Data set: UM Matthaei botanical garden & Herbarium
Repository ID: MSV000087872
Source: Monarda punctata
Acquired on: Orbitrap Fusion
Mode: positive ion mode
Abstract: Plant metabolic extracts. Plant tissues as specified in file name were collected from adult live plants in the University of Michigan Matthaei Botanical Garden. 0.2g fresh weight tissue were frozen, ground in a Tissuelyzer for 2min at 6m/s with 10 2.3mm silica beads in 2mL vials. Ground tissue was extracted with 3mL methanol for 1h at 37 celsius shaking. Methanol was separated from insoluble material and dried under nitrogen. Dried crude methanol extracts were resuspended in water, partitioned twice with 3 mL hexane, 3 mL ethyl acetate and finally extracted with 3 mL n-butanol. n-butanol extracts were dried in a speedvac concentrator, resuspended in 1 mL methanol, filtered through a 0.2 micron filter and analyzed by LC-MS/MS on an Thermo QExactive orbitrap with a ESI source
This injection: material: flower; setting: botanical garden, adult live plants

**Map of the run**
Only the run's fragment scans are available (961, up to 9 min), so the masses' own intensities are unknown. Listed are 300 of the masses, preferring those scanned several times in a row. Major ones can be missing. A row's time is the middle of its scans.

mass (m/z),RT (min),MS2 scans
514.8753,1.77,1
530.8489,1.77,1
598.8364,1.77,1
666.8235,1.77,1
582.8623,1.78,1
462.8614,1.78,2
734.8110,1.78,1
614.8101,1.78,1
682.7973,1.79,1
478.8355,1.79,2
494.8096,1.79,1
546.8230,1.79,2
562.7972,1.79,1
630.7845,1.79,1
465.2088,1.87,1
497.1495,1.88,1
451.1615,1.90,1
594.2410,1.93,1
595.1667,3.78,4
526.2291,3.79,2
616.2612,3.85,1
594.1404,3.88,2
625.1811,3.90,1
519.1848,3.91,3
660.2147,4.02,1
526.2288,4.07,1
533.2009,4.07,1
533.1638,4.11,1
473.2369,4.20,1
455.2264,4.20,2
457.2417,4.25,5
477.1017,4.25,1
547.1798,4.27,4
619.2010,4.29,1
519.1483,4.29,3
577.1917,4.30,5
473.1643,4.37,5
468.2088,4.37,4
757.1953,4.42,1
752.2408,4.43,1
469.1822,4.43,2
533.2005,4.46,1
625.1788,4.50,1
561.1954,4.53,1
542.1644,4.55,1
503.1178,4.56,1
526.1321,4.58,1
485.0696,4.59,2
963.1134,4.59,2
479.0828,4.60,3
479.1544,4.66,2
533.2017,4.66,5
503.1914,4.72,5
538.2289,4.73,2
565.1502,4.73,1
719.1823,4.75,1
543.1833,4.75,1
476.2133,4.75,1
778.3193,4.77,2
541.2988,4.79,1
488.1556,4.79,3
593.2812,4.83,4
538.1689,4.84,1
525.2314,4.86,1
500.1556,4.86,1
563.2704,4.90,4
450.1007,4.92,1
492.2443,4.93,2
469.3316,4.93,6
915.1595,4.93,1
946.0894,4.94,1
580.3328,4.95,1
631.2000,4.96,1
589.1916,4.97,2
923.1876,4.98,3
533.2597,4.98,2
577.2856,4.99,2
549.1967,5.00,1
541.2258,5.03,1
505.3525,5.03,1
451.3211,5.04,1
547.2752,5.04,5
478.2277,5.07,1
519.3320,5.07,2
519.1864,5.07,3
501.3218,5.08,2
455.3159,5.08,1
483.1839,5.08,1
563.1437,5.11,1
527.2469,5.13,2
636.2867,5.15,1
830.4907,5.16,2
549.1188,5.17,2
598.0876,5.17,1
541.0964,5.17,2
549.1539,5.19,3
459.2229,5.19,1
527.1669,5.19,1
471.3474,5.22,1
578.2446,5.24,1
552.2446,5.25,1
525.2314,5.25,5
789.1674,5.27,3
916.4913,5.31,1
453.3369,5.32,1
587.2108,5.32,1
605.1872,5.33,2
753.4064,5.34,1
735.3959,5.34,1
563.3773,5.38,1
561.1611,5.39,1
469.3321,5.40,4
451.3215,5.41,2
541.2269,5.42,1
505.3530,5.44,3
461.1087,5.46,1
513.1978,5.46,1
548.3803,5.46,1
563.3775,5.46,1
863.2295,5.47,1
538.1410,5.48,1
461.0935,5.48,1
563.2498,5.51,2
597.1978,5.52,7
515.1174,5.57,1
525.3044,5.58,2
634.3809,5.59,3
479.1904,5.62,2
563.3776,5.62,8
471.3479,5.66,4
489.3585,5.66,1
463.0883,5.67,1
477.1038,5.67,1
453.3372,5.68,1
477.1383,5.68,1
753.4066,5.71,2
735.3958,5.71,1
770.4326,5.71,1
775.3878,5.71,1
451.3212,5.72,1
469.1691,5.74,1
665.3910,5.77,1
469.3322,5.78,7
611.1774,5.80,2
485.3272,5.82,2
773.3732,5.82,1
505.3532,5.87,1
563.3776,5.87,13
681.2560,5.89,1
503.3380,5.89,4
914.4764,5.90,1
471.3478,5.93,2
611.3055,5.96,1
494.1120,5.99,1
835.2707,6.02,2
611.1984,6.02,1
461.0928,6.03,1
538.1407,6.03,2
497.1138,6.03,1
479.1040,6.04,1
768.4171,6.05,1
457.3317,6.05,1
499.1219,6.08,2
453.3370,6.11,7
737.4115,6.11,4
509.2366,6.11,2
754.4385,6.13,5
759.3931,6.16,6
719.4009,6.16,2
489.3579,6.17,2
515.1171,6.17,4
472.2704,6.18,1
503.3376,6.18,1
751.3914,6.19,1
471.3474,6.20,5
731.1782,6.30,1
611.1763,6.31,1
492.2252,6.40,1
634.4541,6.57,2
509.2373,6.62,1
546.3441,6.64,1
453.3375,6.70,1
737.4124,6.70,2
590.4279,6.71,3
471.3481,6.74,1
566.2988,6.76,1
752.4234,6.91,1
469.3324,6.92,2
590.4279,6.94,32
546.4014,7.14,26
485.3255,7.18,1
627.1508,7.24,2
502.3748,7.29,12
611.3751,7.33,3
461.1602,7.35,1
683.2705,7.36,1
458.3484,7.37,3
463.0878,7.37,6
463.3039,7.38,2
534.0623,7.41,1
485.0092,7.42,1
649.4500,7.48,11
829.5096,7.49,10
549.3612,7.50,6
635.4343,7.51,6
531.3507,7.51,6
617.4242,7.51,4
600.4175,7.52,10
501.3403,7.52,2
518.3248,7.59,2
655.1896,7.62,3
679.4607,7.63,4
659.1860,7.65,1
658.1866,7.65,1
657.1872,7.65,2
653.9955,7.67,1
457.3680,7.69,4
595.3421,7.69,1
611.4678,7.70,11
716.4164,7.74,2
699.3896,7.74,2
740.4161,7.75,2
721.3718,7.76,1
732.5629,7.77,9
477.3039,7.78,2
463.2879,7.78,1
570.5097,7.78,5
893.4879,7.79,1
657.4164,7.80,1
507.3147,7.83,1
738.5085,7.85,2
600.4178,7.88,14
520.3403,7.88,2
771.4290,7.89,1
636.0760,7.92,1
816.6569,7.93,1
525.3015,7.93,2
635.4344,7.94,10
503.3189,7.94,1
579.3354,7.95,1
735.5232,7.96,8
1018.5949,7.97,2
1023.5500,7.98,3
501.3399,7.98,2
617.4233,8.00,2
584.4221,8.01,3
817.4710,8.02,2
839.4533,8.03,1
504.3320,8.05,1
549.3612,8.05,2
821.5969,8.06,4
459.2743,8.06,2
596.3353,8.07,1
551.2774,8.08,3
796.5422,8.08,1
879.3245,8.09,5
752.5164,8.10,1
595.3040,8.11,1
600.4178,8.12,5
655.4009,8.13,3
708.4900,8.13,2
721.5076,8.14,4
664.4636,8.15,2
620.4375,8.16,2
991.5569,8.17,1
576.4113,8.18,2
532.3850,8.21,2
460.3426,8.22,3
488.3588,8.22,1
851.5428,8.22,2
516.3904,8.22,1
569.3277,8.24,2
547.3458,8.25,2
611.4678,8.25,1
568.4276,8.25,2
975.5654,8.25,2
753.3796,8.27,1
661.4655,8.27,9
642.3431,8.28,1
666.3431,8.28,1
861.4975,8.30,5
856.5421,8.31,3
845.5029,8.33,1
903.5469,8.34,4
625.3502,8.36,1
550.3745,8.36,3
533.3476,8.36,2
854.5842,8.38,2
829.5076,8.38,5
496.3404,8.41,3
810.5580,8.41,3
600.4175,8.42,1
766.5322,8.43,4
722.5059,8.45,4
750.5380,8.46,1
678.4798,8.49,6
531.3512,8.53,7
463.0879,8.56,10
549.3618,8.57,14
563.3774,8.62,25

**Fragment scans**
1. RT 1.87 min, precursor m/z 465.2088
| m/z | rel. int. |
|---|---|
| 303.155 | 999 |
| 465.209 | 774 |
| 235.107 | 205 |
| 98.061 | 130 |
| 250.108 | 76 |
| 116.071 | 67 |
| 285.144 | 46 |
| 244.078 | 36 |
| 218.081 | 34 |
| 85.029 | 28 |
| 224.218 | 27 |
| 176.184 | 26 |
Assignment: [M+H]+ of C19H32N2O11; a weak lead is COC1=C(NC(CCC(N)=O)COC2OC(CO)C(O)C(O)C2O)CC(O)(CO)CC1=O or something close to it.
Peaks: 98.061: C5H8NO+; 116.071: C5H10NO2+; 235.107: C12H15N2O3+; 250.108: C13H16NO4+; 285.144: C13H21N2O5+; 303.155: C13H23N2O6+; 465.209: C19H33N2O11+ precursor
Possible structures for C19H32N2O11 [M+H]+ (probability): COC1=C(NC(CCC(N)=O)COC2OC(CO)C(O)C(O)C2O)CC(O)(CO)CC1=O (38%); COC1=C(NC(CCC(N)=O)COC2C(CO)OC(O)C(O)C2O)CC(O)(CO)CC1=O (18%); COC1=C(NC(CO)CCC(N)=O)CC(CO)(OC2C(CO)OC(O)C(O)C2O)CC1=O (3%); something else (41%)

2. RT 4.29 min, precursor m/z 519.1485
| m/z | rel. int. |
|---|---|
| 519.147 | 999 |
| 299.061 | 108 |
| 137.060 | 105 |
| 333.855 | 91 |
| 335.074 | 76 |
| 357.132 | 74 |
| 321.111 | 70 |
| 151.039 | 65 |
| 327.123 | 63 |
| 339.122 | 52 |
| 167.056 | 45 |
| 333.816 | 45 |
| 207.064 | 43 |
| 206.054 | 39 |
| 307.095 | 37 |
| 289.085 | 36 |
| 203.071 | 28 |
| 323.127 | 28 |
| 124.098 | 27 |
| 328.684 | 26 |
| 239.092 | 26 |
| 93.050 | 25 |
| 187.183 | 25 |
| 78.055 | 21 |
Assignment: [M+Na]+ of C23H28O12; a weak lead is COc1cc(C(=O)OCC2OC(Oc3cc(OC)c(OC)c(OC)c3)C(O)C(O)C2O)ccc1O or something close to it. Likely class: Tannins.
Peaks: 137.060: C8H9O2+; 151.039: C8H7O3+; 167.056: C5H11O6+; 203.071: C12H11O3+; 206.054: C9H11NaO4+•; 207.064: C9H12NaO4+; 239.092: C12H15O5+; 289.085: C17H14NaO3+; 299.061: C9H15O11+; 307.095: C17H16NaO4+; 327.123: C19H19O5+; 335.074: C14H16NaO8+; 519.147: C23H28NaO12+ precursor
Possible structures for C23H28O12 [M+Na]+ (probability): COc1cc(C(=O)OCC2OC(Oc3cc(OC)c(OC)c(OC)c3)C(O)C(O)C2O)ccc1O (10%); something else (90%)

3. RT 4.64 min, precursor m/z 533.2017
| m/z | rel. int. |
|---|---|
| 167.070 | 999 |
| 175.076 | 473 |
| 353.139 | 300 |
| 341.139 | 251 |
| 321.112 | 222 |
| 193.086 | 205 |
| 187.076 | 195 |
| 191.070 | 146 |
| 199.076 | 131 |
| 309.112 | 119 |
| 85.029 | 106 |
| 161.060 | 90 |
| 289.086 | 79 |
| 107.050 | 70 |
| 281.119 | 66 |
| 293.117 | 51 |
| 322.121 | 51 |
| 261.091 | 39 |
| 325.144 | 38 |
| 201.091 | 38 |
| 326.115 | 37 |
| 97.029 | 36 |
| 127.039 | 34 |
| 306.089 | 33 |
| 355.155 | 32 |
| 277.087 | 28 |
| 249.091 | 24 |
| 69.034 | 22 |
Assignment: [M+H-H2O]+ of C27H34O12; a weak lead is COc1cc(C2Oc3c(OC)cc(C=CCO)cc3C2COC2OC(CO)C(O)C(O)C2O)cc(OC)c1O or something close to it. Likely class: 2-arylbenzofuran flavonoids.
Peaks: 85.029: C4H5O2+; 107.050: C7H7O+; 161.060: C10H9O2+; 167.070: C9H11O3+; 175.076: C11H11O2+; 187.076: C12H11O2+; 191.070: C11H11O3+; 193.086: C11H13O3+; 199.076: C13H11O2+; 281.119: C18H17O3+; 289.086: C19H13O3+; 293.117: C19H17O3+; 309.112: C19H17O4+; 321.112: C20H17O4+; 341.139: C20H21O5+; 353.139: C21H21O5+

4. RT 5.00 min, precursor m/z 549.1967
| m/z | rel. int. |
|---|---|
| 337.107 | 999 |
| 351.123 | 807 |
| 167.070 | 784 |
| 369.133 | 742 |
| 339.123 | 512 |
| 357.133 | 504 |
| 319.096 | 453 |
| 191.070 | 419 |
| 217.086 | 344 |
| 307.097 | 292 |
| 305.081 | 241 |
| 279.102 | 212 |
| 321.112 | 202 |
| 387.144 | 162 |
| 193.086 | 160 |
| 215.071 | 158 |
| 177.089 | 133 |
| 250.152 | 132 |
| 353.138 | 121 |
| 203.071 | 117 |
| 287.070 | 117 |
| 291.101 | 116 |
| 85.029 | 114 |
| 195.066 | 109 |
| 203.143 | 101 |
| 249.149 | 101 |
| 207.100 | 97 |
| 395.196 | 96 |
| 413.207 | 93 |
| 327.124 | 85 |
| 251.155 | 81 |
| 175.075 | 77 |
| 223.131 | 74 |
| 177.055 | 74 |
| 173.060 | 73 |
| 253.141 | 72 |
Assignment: [M+H]+ of C27H32O12; a weak lead is COc1cc(C2Oc3c(OC)cc(C=CC=O)cc3C2COC2OC(CO)C(O)C(O)C2O)cc(OC)c1O or something close to it. Likely class: 2-arylbenzofuran flavonoids.
Peaks: 85.029: C4H5O2+; 167.070: C9H11O3+; 173.060: C11H9O2+; 175.075: C11H11O2+; 177.055: C10H9O3+; 191.070: C11H11O3+; 193.086: C11H13O3+; 195.066: C10H11O4+; 203.071: C12H11O3+; 203.143: C14H19O+; 215.071: C13H11O3+; 217.086: C13H13O3+; 249.149: C15H21O3+; 279.102: C18H15O3+; 287.070: C19H11O3+; 291.101: C19H15O3+; 307.097: C19H15O4+; 321.112: C20H17O4+; 327.124: C19H19O5+; 337.107: C20H17O5+; 339.123: C20H19O5+; 351.123: C21H19O5+; 353.138: C21H21O5+; 357.133: C20H21O6+; 369.133: C21H21O6+; 387.144: C21H23O7+
Possible structures for C27H32O12 [M+H]+ (probability): COc1cc(C2Oc3c(OC)cc(C=CC=O)cc3C2COC2OC(CO)C(O)C(O)C2O)cc(OC)c1O (27%); something else (73%)

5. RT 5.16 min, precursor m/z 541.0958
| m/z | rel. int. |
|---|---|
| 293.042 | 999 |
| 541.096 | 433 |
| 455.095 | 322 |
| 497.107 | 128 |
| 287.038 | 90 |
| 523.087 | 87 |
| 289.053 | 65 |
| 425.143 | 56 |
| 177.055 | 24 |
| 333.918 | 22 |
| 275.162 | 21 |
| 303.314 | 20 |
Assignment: Likely O=C(O)CC(=O)OCC1OC(Oc2cc(O)c3c(=O)cc(-c4ccc(O)cc4)oc3c2)C(O)C(O)C1O or a close isomer (C24H22O13, [M+Na]+).
Peaks: 287.038: C9H12NaO9+; 289.053: C9H14NaO9+; 293.042: C15H10NaO5+; 455.095: C21H20NaO10+; 497.107: C23H22NaO11+; 523.087: C24H20NaO12+; 541.096: C24H22NaO13+ precursor
Possible structures for C24H22O13 [M+Na]+ (probability): O=C(O)CC(=O)OCC1OC(Oc2cc(O)c3c(=O)cc(-c4ccc(O)cc4)oc3c2)C(O)C(O)C1O (16%); Malonylgenistin, O=C(O)CC(=O)OCC1OC(Oc2cc(O)c3c(=O)c(-c4ccc(O)cc4)coc3c2)C(O)C(O)C1O (6%); something else (78%)

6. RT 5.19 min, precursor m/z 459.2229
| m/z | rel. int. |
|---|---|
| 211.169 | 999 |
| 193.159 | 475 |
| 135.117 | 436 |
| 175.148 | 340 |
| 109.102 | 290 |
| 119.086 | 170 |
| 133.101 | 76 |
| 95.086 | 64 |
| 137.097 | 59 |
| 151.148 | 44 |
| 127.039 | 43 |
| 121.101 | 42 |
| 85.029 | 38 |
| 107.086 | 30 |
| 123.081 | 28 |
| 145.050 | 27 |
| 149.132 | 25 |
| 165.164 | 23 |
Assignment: [M+H]+ of C22H34O10; a weak lead is CC1=CC(=O)CC(C)(C)C1CCC(C)OC1OC(COC(=O)CC(=O)O)C(O)C(O)C1O or something close to it. Likely class: Fatty Acyls.
Peaks: 95.086: C7H11+; 109.102: C8H13+; 119.086: C9H11+; 121.101: C9H13+; 127.039: C6H7O3+; 133.101: C10H13+; 135.117: C10H15+; 137.097: C9H13O+; 151.148: C11H19+; 175.148: C13H19+; 193.159: C13H21O+; 211.169: C13H23O2+

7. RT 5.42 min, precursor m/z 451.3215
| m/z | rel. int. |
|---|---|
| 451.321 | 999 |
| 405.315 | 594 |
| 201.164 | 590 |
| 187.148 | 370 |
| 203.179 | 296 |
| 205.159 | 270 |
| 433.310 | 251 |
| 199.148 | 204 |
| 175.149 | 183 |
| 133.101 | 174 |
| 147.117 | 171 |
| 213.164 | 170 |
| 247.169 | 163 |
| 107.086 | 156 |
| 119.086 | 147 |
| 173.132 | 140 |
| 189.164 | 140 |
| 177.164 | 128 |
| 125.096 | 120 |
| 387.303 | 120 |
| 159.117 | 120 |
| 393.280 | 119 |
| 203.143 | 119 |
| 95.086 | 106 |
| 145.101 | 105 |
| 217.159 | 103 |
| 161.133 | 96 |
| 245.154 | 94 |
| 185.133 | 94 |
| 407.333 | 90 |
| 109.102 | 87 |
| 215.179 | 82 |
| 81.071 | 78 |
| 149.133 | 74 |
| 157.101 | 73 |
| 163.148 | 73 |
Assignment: [M+H]+ of C30H42O3. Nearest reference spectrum Dysolenticin B, CC(C)=CC1C=C(C2CCC3(C)C4=CCC5C(C)(C)C(=O)CCC5(C)C4CCC23C)C(=O)O1; the fit is partial, so an isomer is as likely. Class: Prenol lipids.
Peaks: 107.086: C8H11+; 119.086: C9H11+; 133.101: C10H13+; 145.101: C11H13+; 147.117: C11H15+; 149.133: C11H17+; 157.101: C12H13+; 159.117: C12H15+; 161.133: C12H17+; 163.148: C12H19+; 173.132: C13H17+; 175.149: C13H19+; 177.164: C13H21+; 185.133: C14H17+; 187.148: C14H19+; 189.164: C14H21+; 199.148: C15H19+; 201.164: C15H21+; 203.179: C15H23+; 213.164: C16H21+; 215.179: C16H23+; 217.159: C15H21O+; 405.315: C29H41O+; 433.310: C30H41O2+; 451.321: C30H43O3+ precursor

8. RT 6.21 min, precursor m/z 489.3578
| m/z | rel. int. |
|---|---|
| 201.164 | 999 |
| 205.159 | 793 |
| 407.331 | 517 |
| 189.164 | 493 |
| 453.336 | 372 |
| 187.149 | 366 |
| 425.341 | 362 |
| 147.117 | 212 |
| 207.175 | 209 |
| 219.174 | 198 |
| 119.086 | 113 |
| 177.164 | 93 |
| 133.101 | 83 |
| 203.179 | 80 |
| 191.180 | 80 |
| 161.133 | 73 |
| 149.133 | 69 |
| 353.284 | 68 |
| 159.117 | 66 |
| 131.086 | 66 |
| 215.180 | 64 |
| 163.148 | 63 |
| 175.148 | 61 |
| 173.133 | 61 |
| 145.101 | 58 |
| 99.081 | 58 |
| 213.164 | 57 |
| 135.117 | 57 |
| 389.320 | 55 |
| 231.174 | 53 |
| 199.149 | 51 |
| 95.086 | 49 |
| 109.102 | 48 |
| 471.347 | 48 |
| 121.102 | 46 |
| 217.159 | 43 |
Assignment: Formula C30H48O5, ion [M+H]+. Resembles euscaphic acid (CC1CCC2(C(=O)O)CCC3(C)C(=CCC4C5(C)CC(O)C(O)C(C)(C)C5CCC43C)C2C1(C)O) but not peak for peak; possibly an isomer. Ambiguous: uncaric acid (CC1CCC2(C(=O)O)CCC3(C)C(=CCC4C5(C)CCC(O)C(C)(C)C5C(O)CC43C)C2C1(C)O) fits too. Belongs to Prenol lipids.
Peaks: 109.102: C8H13+; 119.086: C9H11+; 121.102: C9H13+; 131.086: C10H11+; 133.101: C10H13+; 135.117: C10H15+; 145.101: C11H13+; 147.117: C11H15+; 149.133: C11H17+; 159.117: C12H15+; 161.133: C12H17+; 173.133: C13H17+; 175.148: C13H19+; 177.164: C13H21+; 187.149: C14H19+; 189.164: C14H21+; 191.180: C14H23+; 199.149: C15H19+; 201.164: C15H21+; 205.159: C14H21O+; 207.175: C14H23O+; 213.164: C16H21+; 219.174: C15H23O+; 407.331: C29H43O+; 425.341: C29H45O2+; 453.336: C30H45O3+

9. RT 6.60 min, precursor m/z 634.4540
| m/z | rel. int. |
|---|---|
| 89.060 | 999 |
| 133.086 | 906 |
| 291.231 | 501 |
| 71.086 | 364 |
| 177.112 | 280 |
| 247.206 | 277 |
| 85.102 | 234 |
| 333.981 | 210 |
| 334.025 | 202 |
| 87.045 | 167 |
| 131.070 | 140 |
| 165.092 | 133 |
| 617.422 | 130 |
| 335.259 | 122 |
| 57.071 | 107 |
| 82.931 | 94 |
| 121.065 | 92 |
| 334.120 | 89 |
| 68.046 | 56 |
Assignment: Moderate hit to Nonoxynol-9, CCCCCCCCCc1ccc(OCCOCCOCCOCCOCCOCCOCCOCCOCCO)cc1; C33H60O10 as [M+NH4]+. The formula is firmer than the structure. (Benzenoids / Phenol ethers).
Peaks: 57.071: C4H9+; 71.086: C5H11+; 85.102: C6H13+; 87.045: C4H7O2+; 89.060: C4H9O2+; 121.065: C8H9O+; 131.070: C6H11O3+; 133.086: C6H13O3+; 165.092: C10H13O2+; 177.112: C8H17O4+; 247.206: C17H27O+; 291.231: C19H31O2+; 335.259: C21H35O3+

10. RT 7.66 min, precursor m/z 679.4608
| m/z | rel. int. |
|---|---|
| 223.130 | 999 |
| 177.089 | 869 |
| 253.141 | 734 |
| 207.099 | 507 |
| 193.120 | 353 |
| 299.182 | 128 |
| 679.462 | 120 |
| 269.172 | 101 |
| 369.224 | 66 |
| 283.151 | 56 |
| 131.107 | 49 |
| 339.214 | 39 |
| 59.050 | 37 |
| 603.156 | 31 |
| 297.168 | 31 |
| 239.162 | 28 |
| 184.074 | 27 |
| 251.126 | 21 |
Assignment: Likely PPG (11), CC(O)COC(C)COC(C)COC(C)COC(C)COC(C)COC(C)COC(C)COC(C)COC(C)COC(C)CO (C33H68O12, [M+Na]+). Another ion of the same compound would help confirm this.
Peaks: 131.107: C7H15O2+; 269.172: C13H26NaO4+; 299.182: C14H28NaO5+; 679.462: C33H68NaO12+ precursor

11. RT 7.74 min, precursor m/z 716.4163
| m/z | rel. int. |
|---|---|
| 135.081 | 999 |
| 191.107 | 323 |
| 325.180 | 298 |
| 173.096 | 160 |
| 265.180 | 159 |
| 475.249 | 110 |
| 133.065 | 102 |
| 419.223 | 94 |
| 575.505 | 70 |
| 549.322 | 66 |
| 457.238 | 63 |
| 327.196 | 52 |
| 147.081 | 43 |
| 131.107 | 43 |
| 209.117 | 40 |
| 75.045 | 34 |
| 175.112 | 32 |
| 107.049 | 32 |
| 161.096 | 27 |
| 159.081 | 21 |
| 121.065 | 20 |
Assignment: [M+NH4]+ of C43H54O8; a weak lead is CCCCOCC(O)COc1ccc(C(C)(C)c2ccc(OCC(O)COc3ccc(C(C)(C)c4ccc(OCC5CO5)cc4)cc3)cc2)cc1 or something close to it. Likely class: Benzene and substituted derivatives.
Peaks: 131.107: C7H15O2+; 133.065: C9H9O+; 135.081: C9H11O+; 147.081: C10H11O+; 173.096: C12H13O+; 191.107: C12H15O2+; 265.180: C16H25O3+; 325.180: C21H25O3+; 327.196: C21H27O3+; 419.223: C27H31O4+; 457.238: C30H33O4+; 475.249: C30H35O5+; 549.322: C34H45O6+
Possible structures for C43H54O8 [M+NH4]+ (probability): CCCCOCC(O)COc1ccc(C(C)(C)c2ccc(OCC(O)COc3ccc(C(C)(C)c4ccc(OCC5CO5)cc4)cc3)cc2)cc1 (37%); CC(C)COCC(O)COc1ccc(C(C)(C)c2ccc(OCC(O)COc3ccc(C(C)(C)c4ccc(OCC5CO5)cc4)cc3)cc2)cc1 (15%); something else (48%)

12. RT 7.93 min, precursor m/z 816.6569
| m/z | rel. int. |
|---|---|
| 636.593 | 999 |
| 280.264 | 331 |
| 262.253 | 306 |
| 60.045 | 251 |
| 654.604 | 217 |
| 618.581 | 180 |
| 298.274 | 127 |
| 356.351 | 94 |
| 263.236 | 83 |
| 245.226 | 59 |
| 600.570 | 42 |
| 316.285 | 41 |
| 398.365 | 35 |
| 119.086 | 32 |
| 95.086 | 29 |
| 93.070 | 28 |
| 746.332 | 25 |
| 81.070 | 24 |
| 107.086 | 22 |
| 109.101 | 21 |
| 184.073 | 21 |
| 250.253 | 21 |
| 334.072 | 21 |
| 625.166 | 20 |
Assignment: A weak lead: HexCer 40:1;O4, C46H89NO10, [M+H]+.
Peaks: 60.045: C2H6NO+; 245.226: C18H29+; 262.253: C18H32N+; 263.236: C18H31O+; 280.264: C18H34NO+; 298.274: C18H36NO2+; 316.285: C18H38NO3+; 356.351: C22H46NO2+; 618.581: C40H76NO3+; 636.593: C40H78NO4+; 654.604: C40H80NO5+

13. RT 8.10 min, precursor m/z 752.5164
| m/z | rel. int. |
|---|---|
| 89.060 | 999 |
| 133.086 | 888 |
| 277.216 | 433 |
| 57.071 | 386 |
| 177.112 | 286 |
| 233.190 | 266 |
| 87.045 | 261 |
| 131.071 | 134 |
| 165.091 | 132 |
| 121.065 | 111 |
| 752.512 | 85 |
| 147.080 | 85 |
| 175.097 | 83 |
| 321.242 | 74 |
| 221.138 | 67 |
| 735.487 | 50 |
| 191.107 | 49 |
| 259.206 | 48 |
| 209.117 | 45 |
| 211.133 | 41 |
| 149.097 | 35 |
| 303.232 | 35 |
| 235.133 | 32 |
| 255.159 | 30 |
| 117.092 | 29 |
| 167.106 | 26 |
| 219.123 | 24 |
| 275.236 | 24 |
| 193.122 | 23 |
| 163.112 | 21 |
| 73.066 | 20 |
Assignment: Likely CC(C)(C)CC(C)(C)c1ccc(OCCOCCOCCOCCOCCOCCOCCOCCOCCOCCOCCOCCO)cc1 (C38H70O13, [M+NH4]+). Likely class: Benzene and substituted derivatives.
Peaks: 57.071: C4H9+ (piece *C(C)(C)C); 87.045: C4H7O2+; 89.060: C4H9O2+ (piece *CCOCCO); 121.065: C8H9O+; 131.071: C6H11O3+; 133.086: C6H13O3+ (piece *CCOCCOCCO); 147.080: C10H11O+; 165.091: C10H13O2+; 175.097: C8H15O4+; 177.112: C8H17O4+ (piece *CCOCCOCCOCCO); 191.107: C12H15O2+; 209.117: C12H17O3+; 211.133: C12H19O3+; 221.138: C10H21O5+ (piece *CCOCCOCCOCCOCCO); 233.190: C16H25O+ (piece *CCOc1ccc(C(C)(C)CC(C)(C)C)cc1); 259.206: C18H27O+; 277.216: C18H29O2+ (piece *CCOCCOc1ccc(C(C)(C)CC(C)(C)C)cc1); 321.242: C20H33O3+ (piece *CCOCCOCCOc1ccc(C(C)(C)CC(C)(C)C)cc1); 735.487: C38H71O13+; 752.512: C38H74NO13+ precursor
Possible structures for C38H70O13 [M+NH4]+ (probability): CC(C)(C)CC(C)(C)c1ccc(OCCOCCOCCOCCOCCOCCOCCOCCOCCOCCOCCOCCO)cc1 (74%); CCCCCCCCc1ccc(OCCOCCOCCOCCOCCOCCOCCOCCOCCOCCOCCOCCO)cc1 (4%); something else (22%)

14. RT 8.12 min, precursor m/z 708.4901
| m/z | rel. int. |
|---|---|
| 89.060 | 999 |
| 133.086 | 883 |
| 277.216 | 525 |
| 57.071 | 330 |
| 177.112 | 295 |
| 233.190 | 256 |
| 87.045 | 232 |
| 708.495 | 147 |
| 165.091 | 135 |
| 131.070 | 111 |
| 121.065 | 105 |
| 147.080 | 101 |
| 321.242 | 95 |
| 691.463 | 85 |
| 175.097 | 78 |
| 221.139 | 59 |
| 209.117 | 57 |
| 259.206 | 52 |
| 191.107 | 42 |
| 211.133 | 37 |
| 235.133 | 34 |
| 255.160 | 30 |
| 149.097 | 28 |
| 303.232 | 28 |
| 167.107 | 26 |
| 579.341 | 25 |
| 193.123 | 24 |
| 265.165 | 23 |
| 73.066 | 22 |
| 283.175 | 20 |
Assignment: Tentatively Octoxynol-11, CC(C)(C)CC(C)(C)c1ccc(OCCOCCOCCOCCOCCOCCOCCOCCOCCOCCOCCO)cc1 (C36H66O12, [M+NH4]+). Likely class: Benzene and substituted derivatives.
Peaks: 57.071: C4H9+; 87.045: C4H7O2+; 89.060: C4H9O2+; 121.065: C8H9O+; 131.070: C6H11O3+; 133.086: C6H13O3+; 147.080: C10H11O+; 165.091: C10H13O2+; 175.097: C8H15O4+; 177.112: C8H17O4+; 191.107: C12H15O2+; 209.117: C12H17O3+; 221.139: C10H21O5+; 233.190: C16H25O+; 259.206: C18H27O+; 277.216: C18H29O2+; 321.242: C20H33O3+; 691.463: C36H67O12+; 708.495: C36H70NO12+ precursor
Possible structures for C36H66O12 [M+NH4]+ (probability): Octoxynol-11, CC(C)(C)CC(C)(C)c1ccc(OCCOCCOCCOCCOCCOCCOCCOCCOCCOCCOCCO)cc1 (64%); CCCCCCCCc1ccc(OCCOCCOCCOCCOCCOCCOCCOCCOCCOCCOCCO)cc1 (3%); something else (33%)

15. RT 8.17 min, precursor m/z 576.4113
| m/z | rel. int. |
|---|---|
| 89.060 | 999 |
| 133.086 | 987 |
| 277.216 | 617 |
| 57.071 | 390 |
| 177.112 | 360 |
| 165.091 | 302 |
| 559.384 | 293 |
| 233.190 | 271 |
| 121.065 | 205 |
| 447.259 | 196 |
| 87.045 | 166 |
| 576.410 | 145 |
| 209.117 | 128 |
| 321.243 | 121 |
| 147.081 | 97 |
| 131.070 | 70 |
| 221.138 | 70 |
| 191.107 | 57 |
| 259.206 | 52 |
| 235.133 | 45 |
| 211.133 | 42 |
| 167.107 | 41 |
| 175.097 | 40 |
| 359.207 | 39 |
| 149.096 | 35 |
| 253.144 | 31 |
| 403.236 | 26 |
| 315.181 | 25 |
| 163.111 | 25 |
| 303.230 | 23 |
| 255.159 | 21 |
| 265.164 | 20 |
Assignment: Tentatively Anapoe-X-114, CC(C)(C)CC(C)(C)c1ccc(OCCOCCOCCOCCOCCOCCOCCOCCO)cc1 (C30H54O9, [M+NH4]+).
Peaks: 57.071: C4H9+; 87.045: C4H7O2+; 89.060: C4H9O2+; 121.065: C8H9O+; 131.070: C6H11O3+; 133.086: C6H13O3+; 147.081: C10H11O+; 165.091: C10H13O2+; 167.107: C10H15O2+; 177.112: C8H17O4+; 191.107: C12H15O2+; 209.117: C12H17O3+; 211.133: C12H19O3+; 221.138: C10H21O5+; 233.190: C16H25O+; 235.133: C14H19O3+; 259.206: C18H27O+; 277.216: C18H29O2+; 447.259: C22H39O9+; 559.384: C30H55O9+; 576.410: C30H58NO9+ precursor
Possible structures for C30H54O9 [M+NH4]+ (probability): Anapoe-X-114, CC(C)(C)CC(C)(C)c1ccc(OCCOCCOCCOCCOCCOCCOCCOCCO)cc1 (54%); CCCCCCCCc1ccc(OCCOCCOCCOCCOCCOCCOCCOCCO)cc1 (11%); something else (35%)

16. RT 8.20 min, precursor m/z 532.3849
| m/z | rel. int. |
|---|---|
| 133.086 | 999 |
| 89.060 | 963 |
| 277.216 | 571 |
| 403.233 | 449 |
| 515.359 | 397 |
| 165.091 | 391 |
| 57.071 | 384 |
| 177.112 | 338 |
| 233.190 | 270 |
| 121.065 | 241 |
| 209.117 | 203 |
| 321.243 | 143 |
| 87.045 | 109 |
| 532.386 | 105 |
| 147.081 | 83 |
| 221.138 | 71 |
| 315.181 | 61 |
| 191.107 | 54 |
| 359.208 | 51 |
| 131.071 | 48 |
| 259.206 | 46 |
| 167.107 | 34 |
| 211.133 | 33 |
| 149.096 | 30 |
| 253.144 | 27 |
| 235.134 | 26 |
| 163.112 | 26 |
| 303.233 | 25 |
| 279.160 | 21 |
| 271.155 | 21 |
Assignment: Likely CC(C)(C)CC(C)(C)c1ccc(OCCOCCOCCOCCOCCOCCOCCO)cc1 (C28H50O8, [M+NH4]+). Likely class: Benzene and substituted derivatives.
Peaks: 57.071: C4H9+ (piece *C(C)(C)C); 87.045: C4H7O2+; 121.065: C8H9O+; 131.071: C6H11O3+; 147.081: C10H11O+; 165.091: C10H13O2+; 191.107: C12H15O2+; 209.117: C12H17O3+; 233.190: C16H25O+ (piece *CCOc1ccc(C(C)(C)CC(C)(C)C)cc1); 259.206: C18H27O+; 277.216: C18H29O2+ (piece *CCOCCOc1ccc(C(C)(C)CC(C)(C)C)cc1); 315.181: C16H27O6+; 359.208: C18H31O7+; 403.233: C20H35O8+ (piece *c1ccc(OCCOCCOCCOCCOCCOCCOCCO)cc1); 515.359: C28H51O8+; 532.386: C28H54NO8+ precursor
Possible structures for C28H50O8 [M+NH4]+ (probability): CC(C)(C)CC(C)(C)c1ccc(OCCOCCOCCOCCOCCOCCOCCO)cc1 (79%); something else (21%)

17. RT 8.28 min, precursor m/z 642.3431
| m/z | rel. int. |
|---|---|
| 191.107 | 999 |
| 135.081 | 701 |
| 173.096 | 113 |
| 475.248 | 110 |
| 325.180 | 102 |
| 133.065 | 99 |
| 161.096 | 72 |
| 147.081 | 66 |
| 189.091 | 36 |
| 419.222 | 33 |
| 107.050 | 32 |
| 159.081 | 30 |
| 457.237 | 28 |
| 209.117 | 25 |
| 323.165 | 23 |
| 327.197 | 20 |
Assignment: Likely CC(C)(c1ccc(OCC(O)COc2ccc(C(C)(C)c3ccc(OCC4CO4)cc3)cc2)cc1)c1ccc(OCC2CO2)cc1 (C39H44O7, [M+NH4]+). Likely class: Benzene and substituted derivatives.
Peaks: 133.065: C9H9O+; 135.081: C9H11O+; 147.081: C10H11O+; 161.096: C11H13O+; 173.096: C12H13O+; 191.107: C12H15O2+ (piece *C(C)(C)c1ccc(OCC2CO2)cc1); 325.180: C21H25O3+; 475.248: C30H35O5+
Possible structures for C39H44O7 [M+NH4]+ (probability): CC(C)(c1ccc(OCC(O)COc2ccc(C(C)(C)c3ccc(OCC4CO4)cc3)cc2)cc1)c1ccc(OCC2CO2)cc1 (70%); something else (30%)

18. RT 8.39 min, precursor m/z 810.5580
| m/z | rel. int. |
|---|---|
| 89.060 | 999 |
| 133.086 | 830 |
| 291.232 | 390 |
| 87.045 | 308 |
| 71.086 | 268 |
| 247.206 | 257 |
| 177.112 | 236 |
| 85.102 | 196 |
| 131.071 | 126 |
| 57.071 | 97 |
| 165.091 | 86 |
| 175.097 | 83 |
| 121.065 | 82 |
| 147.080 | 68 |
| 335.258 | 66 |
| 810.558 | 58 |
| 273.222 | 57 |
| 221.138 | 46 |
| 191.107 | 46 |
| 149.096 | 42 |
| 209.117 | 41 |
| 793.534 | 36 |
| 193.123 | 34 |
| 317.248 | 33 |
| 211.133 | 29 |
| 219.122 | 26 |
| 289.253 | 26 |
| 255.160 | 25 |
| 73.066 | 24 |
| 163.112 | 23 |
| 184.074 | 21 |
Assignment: [M+NH4]+ of C41H76O14; a weak lead is CCCCCCCCCc1ccc(OCCOCCOCCOCCOCCOCCOCCOCCOCCOCCOCCOCCOCCO)cc1 or something close to it.
Peaks: 57.071: C4H9+; 71.086: C5H11+; 85.102: C6H13+; 87.045: C4H7O2+; 89.060: C4H9O2+; 121.065: C8H9O+; 131.071: C6H11O3+; 133.086: C6H13O3+; 147.080: C10H11O+; 149.096: C10H13O+; 165.091: C10H13O2+; 175.097: C8H15O4+; 177.112: C8H17O4+; 191.107: C12H15O2+; 209.117: C12H17O3+; 221.138: C10H21O5+; 247.206: C17H27O+; 273.222: C19H29O+; 291.232: C19H31O2+; 335.258: C21H35O3+; 810.558: C41H80NO14+ precursor
Possible structures for C41H76O14 [M+NH4]+ (probability): CCCCCCCCCc1ccc(OCCOCCOCCOCCOCCOCCOCCOCCOCCOCCOCCOCCOCCO)cc1 (23%); CCCCCCC(C)(C)c1ccc(OCCOCCOCCOCCOCCOCCOCCOCCOCCOCCOCCOCCOCCO)cc1 (5%); CCC(C)CCC(CC)c1ccc(OCCOCCOCCOCCOCCOCCOCCOCCOCCOCCOCCOCCOCCO)cc1 (5%); CCCCCC(C)(CC)c1ccc(OCCOCCOCCOCCOCCOCCOCCOCCOCCOCCOCCOCCOCCO)cc1 (3%); something else (64%)

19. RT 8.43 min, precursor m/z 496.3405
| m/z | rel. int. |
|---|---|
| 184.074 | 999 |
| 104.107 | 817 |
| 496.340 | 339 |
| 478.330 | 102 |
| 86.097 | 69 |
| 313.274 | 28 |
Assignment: [M+H]+ of LPC 16:0, C24H50NO7P (rule-based lipid annotation).
Peaks: 86.097: C5H12N+; 104.107: C5H14NO+; 184.074: C5H15NO4P+; 478.330: C24H49NO6P+; 496.340: C24H51NO7P+ precursor

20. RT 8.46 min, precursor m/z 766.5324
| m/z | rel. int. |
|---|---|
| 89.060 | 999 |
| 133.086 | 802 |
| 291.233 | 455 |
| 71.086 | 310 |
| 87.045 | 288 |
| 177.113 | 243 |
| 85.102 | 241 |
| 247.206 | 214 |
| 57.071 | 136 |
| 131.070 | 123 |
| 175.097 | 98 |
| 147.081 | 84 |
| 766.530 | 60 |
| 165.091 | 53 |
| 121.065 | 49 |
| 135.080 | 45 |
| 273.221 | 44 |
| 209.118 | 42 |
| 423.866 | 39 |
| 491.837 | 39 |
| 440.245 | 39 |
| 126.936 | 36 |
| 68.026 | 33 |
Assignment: [M+NH4]+ of C39H72O13; a weak lead is CCCCCCCCCc1ccc(OCCOCCOCCOCCOCCOCCOCCOCCOCCOCCOCCOCCO)cc1 or something close to it. Likely class: Phenol ethers.
Peaks: 57.071: C4H9+; 71.086: C5H11+; 85.102: C6H13+; 87.045: C4H7O2+; 89.060: C4H9O2+; 121.065: C8H9O+; 131.070: C6H11O3+; 133.086: C6H13O3+; 135.080: C9H11O+; 147.081: C10H11O+; 165.091: C10H13O2+; 175.097: C8H15O4+; 177.113: C8H17O4+; 209.118: C12H17O3+; 247.206: C17H27O+; 273.221: C19H29O+; 291.233: C19H31O2+; 766.530: C39H76NO13+ precursor
Possible structures for C39H72O13 [M+NH4]+ (probability): CCCCCCCCCc1ccc(OCCOCCOCCOCCOCCOCCOCCOCCOCCOCCOCCOCCO)cc1 (34%); CCCCCCC(C)(C)c1ccc(OCCOCCOCCOCCOCCOCCOCCOCCOCCOCCOCCOCCO)cc1 (10%); CCC(C)CCC(CC)c1ccc(OCCOCCOCCOCCOCCOCCOCCOCCOCCOCCOCCOCCO)cc1 (6%); CCCCC(CCCC)c1ccc(OCCOCCOCCOCCOCCOCCOCCOCCOCCOCCOCCOCCO)cc1 (3%); something else (47%)

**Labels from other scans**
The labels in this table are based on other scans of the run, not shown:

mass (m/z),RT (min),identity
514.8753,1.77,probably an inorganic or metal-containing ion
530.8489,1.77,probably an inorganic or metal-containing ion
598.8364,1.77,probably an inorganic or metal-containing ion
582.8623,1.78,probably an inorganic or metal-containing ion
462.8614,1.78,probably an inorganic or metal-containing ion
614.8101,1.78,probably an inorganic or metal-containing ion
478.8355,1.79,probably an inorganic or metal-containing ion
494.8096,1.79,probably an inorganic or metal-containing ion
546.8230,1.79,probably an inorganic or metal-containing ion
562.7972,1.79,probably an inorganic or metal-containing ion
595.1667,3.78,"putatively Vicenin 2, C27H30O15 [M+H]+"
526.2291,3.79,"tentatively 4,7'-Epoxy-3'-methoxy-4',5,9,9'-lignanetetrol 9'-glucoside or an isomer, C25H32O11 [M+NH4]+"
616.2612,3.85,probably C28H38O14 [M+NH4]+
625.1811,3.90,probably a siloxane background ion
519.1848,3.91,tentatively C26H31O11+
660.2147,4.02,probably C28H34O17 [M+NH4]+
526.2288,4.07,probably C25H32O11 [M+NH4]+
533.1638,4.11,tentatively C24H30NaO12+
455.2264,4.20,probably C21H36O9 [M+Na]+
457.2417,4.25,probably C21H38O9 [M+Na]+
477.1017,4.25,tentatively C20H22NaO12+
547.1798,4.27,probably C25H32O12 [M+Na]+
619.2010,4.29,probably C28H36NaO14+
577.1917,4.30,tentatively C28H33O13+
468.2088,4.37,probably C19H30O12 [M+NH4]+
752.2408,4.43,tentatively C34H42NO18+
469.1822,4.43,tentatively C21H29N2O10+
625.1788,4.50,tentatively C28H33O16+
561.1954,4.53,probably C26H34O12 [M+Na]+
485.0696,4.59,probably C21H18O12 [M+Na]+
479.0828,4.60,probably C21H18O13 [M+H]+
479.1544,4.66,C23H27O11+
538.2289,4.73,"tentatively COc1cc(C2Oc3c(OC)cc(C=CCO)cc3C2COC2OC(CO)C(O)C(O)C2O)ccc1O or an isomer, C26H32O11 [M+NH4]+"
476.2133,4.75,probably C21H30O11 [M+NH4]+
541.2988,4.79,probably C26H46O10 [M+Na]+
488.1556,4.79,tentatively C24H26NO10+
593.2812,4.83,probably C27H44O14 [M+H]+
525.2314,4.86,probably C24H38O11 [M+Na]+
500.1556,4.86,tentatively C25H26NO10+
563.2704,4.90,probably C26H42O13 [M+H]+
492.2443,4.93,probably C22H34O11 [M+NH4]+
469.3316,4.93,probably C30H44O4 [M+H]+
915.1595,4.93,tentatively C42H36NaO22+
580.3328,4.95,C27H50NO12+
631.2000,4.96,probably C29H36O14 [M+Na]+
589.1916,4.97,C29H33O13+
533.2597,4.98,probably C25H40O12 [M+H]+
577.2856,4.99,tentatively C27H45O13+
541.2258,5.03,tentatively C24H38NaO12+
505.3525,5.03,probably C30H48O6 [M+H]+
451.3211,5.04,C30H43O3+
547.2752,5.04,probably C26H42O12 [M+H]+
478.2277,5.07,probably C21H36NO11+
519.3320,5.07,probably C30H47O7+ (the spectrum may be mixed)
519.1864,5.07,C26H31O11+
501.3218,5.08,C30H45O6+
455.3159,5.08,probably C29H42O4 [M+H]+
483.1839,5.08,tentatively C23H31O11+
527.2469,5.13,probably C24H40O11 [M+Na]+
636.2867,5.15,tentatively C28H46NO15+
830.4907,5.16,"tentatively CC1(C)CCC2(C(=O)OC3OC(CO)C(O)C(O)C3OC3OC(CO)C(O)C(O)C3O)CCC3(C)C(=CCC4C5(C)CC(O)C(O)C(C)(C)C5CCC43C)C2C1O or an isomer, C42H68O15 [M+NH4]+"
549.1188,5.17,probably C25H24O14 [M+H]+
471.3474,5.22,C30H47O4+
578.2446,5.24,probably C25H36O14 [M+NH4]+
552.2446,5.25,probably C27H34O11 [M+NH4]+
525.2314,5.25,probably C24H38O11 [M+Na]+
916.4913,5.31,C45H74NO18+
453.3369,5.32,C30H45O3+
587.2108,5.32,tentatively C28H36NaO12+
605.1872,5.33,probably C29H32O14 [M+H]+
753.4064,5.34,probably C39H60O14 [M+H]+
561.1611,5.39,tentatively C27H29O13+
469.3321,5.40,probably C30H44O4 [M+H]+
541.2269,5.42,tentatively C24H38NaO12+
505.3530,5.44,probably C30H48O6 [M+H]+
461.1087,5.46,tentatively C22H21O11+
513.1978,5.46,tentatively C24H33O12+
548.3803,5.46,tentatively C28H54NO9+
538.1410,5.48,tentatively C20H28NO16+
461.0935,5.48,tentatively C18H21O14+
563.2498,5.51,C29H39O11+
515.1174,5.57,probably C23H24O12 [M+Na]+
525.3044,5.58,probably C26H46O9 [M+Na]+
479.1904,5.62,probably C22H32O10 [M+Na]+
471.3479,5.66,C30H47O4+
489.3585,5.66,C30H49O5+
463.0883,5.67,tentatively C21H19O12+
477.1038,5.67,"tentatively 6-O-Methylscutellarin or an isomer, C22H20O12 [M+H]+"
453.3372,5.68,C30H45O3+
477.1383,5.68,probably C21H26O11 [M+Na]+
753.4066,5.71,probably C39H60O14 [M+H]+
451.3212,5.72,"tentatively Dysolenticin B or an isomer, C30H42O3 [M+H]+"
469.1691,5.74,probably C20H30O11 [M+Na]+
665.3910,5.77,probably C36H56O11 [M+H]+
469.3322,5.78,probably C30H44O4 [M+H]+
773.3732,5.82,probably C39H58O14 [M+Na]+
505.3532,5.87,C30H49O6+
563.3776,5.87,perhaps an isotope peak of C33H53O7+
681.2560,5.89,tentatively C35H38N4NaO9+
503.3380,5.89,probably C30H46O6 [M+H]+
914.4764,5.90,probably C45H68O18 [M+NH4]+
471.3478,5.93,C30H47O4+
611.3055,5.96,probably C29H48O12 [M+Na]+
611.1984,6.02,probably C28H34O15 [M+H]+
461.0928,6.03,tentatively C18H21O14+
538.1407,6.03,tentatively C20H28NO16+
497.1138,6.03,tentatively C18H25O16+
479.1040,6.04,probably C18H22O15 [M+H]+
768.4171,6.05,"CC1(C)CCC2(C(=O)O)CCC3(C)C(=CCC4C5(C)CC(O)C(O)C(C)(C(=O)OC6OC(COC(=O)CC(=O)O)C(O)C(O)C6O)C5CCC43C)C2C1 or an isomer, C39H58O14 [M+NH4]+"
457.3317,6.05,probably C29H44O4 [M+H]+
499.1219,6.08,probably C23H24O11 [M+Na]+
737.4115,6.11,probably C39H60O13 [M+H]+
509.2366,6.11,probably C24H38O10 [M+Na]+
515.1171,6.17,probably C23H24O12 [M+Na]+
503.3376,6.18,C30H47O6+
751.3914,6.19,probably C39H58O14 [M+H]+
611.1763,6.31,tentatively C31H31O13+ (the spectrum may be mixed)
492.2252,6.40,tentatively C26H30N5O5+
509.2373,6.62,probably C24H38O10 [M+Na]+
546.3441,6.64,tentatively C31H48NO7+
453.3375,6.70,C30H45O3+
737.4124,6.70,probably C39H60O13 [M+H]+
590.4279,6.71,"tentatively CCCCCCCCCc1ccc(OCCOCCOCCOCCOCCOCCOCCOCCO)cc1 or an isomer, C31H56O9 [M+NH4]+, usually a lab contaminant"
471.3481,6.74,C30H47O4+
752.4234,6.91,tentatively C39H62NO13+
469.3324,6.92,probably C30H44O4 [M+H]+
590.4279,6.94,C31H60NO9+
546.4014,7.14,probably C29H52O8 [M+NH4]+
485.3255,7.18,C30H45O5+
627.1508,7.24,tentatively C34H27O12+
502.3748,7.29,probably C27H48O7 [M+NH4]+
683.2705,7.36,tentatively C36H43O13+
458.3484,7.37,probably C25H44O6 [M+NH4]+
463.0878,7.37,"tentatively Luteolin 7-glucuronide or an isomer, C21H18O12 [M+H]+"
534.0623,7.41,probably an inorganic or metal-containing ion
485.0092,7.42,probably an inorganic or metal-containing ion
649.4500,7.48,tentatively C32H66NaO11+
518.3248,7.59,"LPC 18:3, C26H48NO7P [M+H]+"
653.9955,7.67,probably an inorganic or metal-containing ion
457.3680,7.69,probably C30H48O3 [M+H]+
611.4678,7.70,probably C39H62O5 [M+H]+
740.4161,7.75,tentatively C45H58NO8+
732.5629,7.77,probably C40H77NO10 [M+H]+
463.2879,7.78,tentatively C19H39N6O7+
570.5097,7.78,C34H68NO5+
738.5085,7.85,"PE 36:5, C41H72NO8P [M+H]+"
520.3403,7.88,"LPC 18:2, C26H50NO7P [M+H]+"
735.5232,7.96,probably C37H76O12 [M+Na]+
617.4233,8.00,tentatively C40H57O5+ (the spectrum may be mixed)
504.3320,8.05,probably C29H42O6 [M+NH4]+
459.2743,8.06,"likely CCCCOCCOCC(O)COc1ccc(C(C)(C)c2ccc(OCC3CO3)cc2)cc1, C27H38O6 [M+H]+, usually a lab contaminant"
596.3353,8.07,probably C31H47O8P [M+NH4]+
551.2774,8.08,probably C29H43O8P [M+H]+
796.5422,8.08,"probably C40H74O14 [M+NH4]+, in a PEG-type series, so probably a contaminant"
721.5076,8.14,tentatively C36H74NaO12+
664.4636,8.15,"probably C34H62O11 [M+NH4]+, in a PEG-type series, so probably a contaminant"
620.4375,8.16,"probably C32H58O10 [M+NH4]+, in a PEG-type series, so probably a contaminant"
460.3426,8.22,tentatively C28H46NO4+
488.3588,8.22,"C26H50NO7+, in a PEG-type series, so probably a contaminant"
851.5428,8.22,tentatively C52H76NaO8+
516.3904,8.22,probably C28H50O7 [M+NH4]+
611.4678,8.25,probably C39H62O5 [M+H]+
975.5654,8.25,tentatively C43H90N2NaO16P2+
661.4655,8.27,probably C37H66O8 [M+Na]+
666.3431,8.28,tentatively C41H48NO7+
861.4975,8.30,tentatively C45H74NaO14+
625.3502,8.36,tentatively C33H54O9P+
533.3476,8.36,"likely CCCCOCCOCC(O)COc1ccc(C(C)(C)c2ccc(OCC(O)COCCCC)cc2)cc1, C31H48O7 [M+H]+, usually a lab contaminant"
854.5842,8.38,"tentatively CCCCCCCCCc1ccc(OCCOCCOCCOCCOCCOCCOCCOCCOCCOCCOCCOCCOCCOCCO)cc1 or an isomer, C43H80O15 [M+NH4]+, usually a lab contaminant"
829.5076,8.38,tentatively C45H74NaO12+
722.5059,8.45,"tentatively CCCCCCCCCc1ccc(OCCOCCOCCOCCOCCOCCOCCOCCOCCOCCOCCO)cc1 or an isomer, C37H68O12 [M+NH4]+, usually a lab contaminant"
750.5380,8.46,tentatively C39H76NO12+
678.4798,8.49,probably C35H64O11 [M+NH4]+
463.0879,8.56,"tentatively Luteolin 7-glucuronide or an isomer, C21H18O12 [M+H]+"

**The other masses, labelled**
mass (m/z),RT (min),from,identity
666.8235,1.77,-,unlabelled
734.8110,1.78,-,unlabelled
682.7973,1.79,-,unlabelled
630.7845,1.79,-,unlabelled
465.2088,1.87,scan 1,"tentatively COC1=C(NC(CCC(N)=O)COC2OC(CO)C(O)C(O)C2O)CC(O)(CO)CC1=O or an isomer, C19H32N2O11 [M+H]+"
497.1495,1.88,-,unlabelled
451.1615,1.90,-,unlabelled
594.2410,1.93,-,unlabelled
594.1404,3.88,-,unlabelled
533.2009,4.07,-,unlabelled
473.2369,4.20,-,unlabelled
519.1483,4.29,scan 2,"tentatively COc1cc(C(=O)OCC2OC(Oc3cc(OC)c(OC)c(OC)c3)C(O)C(O)C2O)ccc1O or an isomer, C23H28O12 [M+Na]+"
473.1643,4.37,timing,probably [M+Na]+ of the molecule that gives 468.2088 (C19H30O12)
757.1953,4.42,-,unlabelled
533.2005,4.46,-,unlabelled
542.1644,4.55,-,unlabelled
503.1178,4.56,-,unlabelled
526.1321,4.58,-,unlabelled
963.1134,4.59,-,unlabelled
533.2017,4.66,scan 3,"tentatively COc1cc(C2Oc3c(OC)cc(C=CCO)cc3C2COC2OC(CO)C(O)C(O)C2O)cc(OC)c1O or an isomer, C27H34O12 [M+H-H2O]+"
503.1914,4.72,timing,probably [M+H-H2O]+ of the molecule that gives 538.2289 (C26H32O11)
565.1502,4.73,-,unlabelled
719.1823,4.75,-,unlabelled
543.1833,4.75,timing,probably [M+Na]+ of the molecule that gives 538.2289 (C26H32O11)
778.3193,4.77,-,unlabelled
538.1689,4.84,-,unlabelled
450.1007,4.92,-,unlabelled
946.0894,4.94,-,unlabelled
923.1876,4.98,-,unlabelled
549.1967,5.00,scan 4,"tentatively COc1cc(C2Oc3c(OC)cc(C=CC=O)cc3C2COC2OC(CO)C(O)C(O)C2O)cc(OC)c1O or an isomer, C27H32O12 [M+H]+"
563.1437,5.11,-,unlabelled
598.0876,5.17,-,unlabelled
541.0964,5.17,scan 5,"likely O=C(O)CC(=O)OCC1OC(Oc2cc(O)c3c(=O)cc(-c4ccc(O)cc4)oc3c2)C(O)C(O)C1O or an isomer, C24H22O13 [M+Na]+"
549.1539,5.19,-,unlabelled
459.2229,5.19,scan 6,"tentatively CC1=CC(=O)CC(C)(C)C1CCC(C)OC1OC(COC(=O)CC(=O)O)C(O)C(O)C1O or an isomer, C22H34O10 [M+H]+"
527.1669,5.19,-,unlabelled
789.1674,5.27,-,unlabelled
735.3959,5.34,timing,probably [M+H-H2O]+ of the molecule that gives 753.4064 (C39H60O14)
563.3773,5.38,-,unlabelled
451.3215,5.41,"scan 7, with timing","tentatively Dysolenticin B or an isomer, C30H42O3 [M+H]+, though it may just be [M+H-H2O]+ of the molecule that gives 469.3321 (C30H44O4)"
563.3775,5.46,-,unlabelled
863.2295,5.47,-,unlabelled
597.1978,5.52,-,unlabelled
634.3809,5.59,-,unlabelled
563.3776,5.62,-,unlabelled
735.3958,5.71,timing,probably [M+H-H2O]+ of the molecule that gives 753.4066 (C39H60O14)
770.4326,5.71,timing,probably [M+NH4]+ of the molecule that gives 753.4066 (C39H60O14)
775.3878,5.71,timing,probably [M+Na]+ of the molecule that gives 753.4066 (C39H60O14)
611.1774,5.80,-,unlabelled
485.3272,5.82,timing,probably [M+H-H2O]+ of the molecule that gives 503.3380 (C30H46O6)
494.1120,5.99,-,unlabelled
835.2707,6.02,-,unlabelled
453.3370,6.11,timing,probably [M+H-2H2O]+ of the molecule that gives 489.3579 (tentatively euscaphic acid or an isomer)
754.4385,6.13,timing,probably [M+NH4]+ of the molecule that gives 737.4115 (C39H60O13)
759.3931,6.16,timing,probably [M+Na]+ of the molecule that gives 737.4115 (C39H60O13)
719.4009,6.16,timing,probably [M+H-H2O]+ of the molecule that gives 737.4115 (C39H60O13)
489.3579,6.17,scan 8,"tentatively euscaphic acid or an isomer, C30H48O5 [M+H]+"
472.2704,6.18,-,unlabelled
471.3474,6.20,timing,probably [M+H-H2O]+ of the molecule that gives 489.3579 (tentatively euscaphic acid or an isomer)
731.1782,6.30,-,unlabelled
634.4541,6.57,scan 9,"tentatively Nonoxynol-9 or an isomer, C33H60O10 [M+NH4]+, usually a lab contaminant"
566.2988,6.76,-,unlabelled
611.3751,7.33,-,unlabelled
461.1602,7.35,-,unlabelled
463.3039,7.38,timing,probably [M+Na]+ of the molecule that gives 458.3484 (C25H44O6)
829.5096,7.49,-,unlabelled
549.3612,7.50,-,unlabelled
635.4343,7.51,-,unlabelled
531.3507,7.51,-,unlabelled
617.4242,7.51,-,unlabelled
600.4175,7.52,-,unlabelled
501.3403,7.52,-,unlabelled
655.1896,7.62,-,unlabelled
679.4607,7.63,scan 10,"likely PPG (11), C33H68O12 [M+Na]+, usually a lab contaminant"
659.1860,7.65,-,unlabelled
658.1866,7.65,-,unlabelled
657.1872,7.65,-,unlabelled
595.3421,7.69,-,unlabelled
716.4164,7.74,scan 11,"tentatively CCCCOCC(O)COc1ccc(C(C)(C)c2ccc(OCC(O)COc3ccc(C(C)(C)c4ccc(OCC5CO5)cc4)cc3)cc2)cc1 or an isomer, C43H54O8 [M+NH4]+"
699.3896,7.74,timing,probably [M+H]+ of the molecule that gives 716.4164 (C43H54O8)
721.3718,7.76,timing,probably [M+Na]+ of the molecule that gives 716.4164 (C43H54O8)
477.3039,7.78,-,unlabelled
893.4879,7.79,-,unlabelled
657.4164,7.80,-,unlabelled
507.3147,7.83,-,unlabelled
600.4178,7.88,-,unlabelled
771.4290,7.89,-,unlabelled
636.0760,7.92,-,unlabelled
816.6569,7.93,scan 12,"tentatively HexCer 40:1;O4, C46H89NO10 [M+H]+"
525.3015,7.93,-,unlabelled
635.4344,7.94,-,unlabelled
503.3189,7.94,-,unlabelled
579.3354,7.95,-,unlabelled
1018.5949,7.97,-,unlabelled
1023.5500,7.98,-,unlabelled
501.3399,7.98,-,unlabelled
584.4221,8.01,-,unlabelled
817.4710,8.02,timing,"probably [M+K]+ of the molecule that gives 796.5422 (C40H74O14), in a PEG-type series, so probably a contaminant"
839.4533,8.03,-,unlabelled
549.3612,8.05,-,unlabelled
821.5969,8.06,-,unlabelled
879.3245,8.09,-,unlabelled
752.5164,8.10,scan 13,"likely CC(C)(C)CC(C)(C)c1ccc(OCCOCCOCCOCCOCCOCCOCCOCCOCCOCCOCCOCCO)cc1, C38H70O13 [M+NH4]+, usually a lab contaminant"
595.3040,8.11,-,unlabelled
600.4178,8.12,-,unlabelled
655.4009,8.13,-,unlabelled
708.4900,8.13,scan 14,"tentatively Octoxynol-11, C36H66O12 [M+NH4]+, usually a lab contaminant"
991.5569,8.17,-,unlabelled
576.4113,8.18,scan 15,"tentatively Anapoe-X-114, C30H54O9 [M+NH4]+, usually a lab contaminant"
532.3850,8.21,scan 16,"likely CC(C)(C)CC(C)(C)c1ccc(OCCOCCOCCOCCOCCOCCOCCO)cc1, C28H50O8 [M+NH4]+, usually a lab contaminant"
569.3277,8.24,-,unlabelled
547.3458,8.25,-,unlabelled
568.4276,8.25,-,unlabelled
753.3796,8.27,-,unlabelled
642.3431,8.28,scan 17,"likely CC(C)(c1ccc(OCC(O)COc2ccc(C(C)(C)c3ccc(OCC4CO4)cc3)cc2)cc1)c1ccc(OCC2CO2)cc1, C39H44O7 [M+NH4]+, usually a lab contaminant"
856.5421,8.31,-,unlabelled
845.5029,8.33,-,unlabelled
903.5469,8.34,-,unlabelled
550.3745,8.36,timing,"probably [M+NH4]+ of the molecule that gives 533.3476 (C31H48O7), usually a lab contaminant"
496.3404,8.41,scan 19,"LPC 16:0, C24H50NO7P [M+H]+"
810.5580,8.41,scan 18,"tentatively CCCCCCCCCc1ccc(OCCOCCOCCOCCOCCOCCOCCOCCOCCOCCOCCOCCOCCO)cc1 or an isomer, C41H76O14 [M+NH4]+, usually a lab contaminant"
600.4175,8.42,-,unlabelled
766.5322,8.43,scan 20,"tentatively CCCCCCCCCc1ccc(OCCOCCOCCOCCOCCOCCOCCOCCOCCOCCOCCOCCO)cc1 or an isomer, C39H72O13 [M+NH4]+, usually a lab contaminant"
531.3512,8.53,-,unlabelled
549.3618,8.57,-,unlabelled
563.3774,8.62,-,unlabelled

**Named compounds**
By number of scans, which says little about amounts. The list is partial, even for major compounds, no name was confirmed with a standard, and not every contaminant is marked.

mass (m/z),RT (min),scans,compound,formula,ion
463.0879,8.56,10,tentatively Luteolin 7-glucuronide or an isomer,C21H18O12,[M+H]+
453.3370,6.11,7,tentatively euscaphic acid or an isomer,C30H48O5,probably [M+H-2H2O]+
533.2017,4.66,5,tentatively COc1cc(C2Oc3c(OC)cc(C=CCO)cc3C2COC2OC(CO)C(O)C(O)C2O)cc(OC)c1O or an isomer,C27H34O12,[M+H-H2O]+
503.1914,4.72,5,tentatively COc1cc(C2Oc3c(OC)cc(C=CCO)cc3C2COC2OC(CO)C(O)C(O)C2O)ccc1O or an isomer,C26H32O11,probably [M+H-H2O]+
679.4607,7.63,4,"likely PPG (11), usually a lab contaminant",C33H68O12,[M+Na]+
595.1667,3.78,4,putatively Vicenin 2,C27H30O15,[M+H]+
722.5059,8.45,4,"tentatively CCCCCCCCCc1ccc(OCCOCCOCCOCCOCCOCCOCCOCCOCCOCCOCCO)cc1 or an isomer, usually a lab contaminant",C37H68O12,[M+NH4]+
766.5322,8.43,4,"tentatively CCCCCCCCCc1ccc(OCCOCCOCCOCCOCCOCCOCCOCCOCCOCCOCCOCCO)cc1 or an isomer, usually a lab contaminant",C39H72O13,[M+NH4]+
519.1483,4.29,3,tentatively COc1cc(C(=O)OCC2OC(Oc3cc(OC)c(OC)c(OC)c3)C(O)C(O)C2O)ccc1O or an isomer,C23H28O12,[M+Na]+
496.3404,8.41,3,LPC 16:0,C24H50NO7P,[M+H]+
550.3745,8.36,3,"likely CCCCOCCOCC(O)COc1ccc(C(C)(C)c2ccc(OCC(O)COCCCC)cc2)cc1, usually a lab contaminant",C31H48O7,probably [M+NH4]+
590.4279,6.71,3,"tentatively CCCCCCCCCc1ccc(OCCOCCOCCOCCOCCOCCOCCOCCO)cc1 or an isomer, usually a lab contaminant",C31H56O9,[M+NH4]+
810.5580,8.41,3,"tentatively CCCCCCCCCc1ccc(OCCOCCOCCOCCOCCOCCOCCOCCOCCOCCOCCOCCOCCO)cc1 or an isomer, usually a lab contaminant",C41H76O14,[M+NH4]+
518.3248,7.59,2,LPC 18:3,C26H48NO7P,[M+H]+
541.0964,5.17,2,likely O=C(O)CC(=O)OCC1OC(Oc2cc(O)c3c(=O)cc(-c4ccc(O)cc4)oc3c2)C(O)C(O)C1O or an isomer,C24H22O13,[M+Na]+
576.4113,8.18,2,"tentatively Anapoe-X-114, usually a lab contaminant",C30H54O9,[M+NH4]+
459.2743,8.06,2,"likely CCCCOCCOCC(O)COc1ccc(C(C)(C)c2ccc(OCC3CO3)cc2)cc1, usually a lab contaminant",C27H38O6,[M+H]+
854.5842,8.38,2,"tentatively CCCCCCCCCc1ccc(OCCOCCOCCOCCOCCOCCOCCOCCOCCOCCOCCOCCOCCOCCO)cc1 or an isomer, usually a lab contaminant",C43H80O15,[M+NH4]+
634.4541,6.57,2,"tentatively Nonoxynol-9 or an isomer, usually a lab contaminant",C33H60O10,[M+NH4]+
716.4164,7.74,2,tentatively CCCCOCC(O)COc1ccc(C(C)(C)c2ccc(OCC(O)COc3ccc(C(C)(C)c4ccc(OCC5CO5)cc4)cc3)cc2)cc1 or an isomer,C43H54O8,[M+NH4]+
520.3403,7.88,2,LPC 18:2,C26H50NO7P,[M+H]+
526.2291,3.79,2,"tentatively 4,7'-Epoxy-3'-methoxy-4',5,9,9'-lignanetetrol 9'-glucoside or an isomer",C25H32O11,[M+NH4]+
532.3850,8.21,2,"likely CC(C)(C)CC(C)(C)c1ccc(OCCOCCOCCOCCOCCOCCOCCO)cc1, usually a lab contaminant",C28H50O8,[M+NH4]+
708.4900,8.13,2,"tentatively Octoxynol-11, usually a lab contaminant",C36H66O12,[M+NH4]+
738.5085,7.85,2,PE 36:5,C41H72NO8P,[M+H]+
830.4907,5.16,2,tentatively CC1(C)CCC2(C(=O)OC3OC(CO)C(O)C(O)C3OC3OC(CO)C(O)C(O)C3O)CCC3(C)C(=CCC4C5(C)CC(O)C(O)C(C)(C)C5CCC43C)C2C1O or an isomer,C42H68O15,[M+NH4]+
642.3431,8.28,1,"likely CC(C)(c1ccc(OCC(O)COc2ccc(C(C)(C)c3ccc(OCC4CO4)cc3)cc2)cc1)c1ccc(OCC2CO2)cc1, usually a lab contaminant",C39H44O7,[M+NH4]+
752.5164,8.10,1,"likely CC(C)(C)CC(C)(C)c1ccc(OCCOCCOCCOCCOCCOCCOCCOCCOCCOCCOCCOCCO)cc1, usually a lab contaminant",C38H70O13,[M+NH4]+
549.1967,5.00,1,tentatively COc1cc(C2Oc3c(OC)cc(C=CC=O)cc3C2COC2OC(CO)C(O)C(O)C2O)cc(OC)c1O or an isomer,C27H32O12,[M+H]+
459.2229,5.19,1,tentatively CC1=CC(=O)CC(C)(C)C1CCC(C)OC1OC(COC(=O)CC(=O)O)C(O)C(O)C1O or an isomer,C22H34O10,[M+H]+
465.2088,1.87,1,tentatively COC1=C(NC(CCC(N)=O)COC2OC(CO)C(O)C(O)C2O)CC(O)(CO)CC1=O or an isomer,C19H32N2O11,[M+H]+
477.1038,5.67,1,tentatively 6-O-Methylscutellarin or an isomer,C22H20O12,[M+H]+
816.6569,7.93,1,tentatively HexCer 40:1;O4,C46H89NO10,[M+H]+
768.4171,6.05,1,CC1(C)CCC2(C(=O)O)CCC3(C)C(=CCC4C5(C)CC(O)C(O)C(C)(C(=O)OC6OC(COC(=O)CC(=O)O)C(O)C(O)C6O)C5CCC43C)C2C1 or an isomer,C39H58O14,[M+NH4]+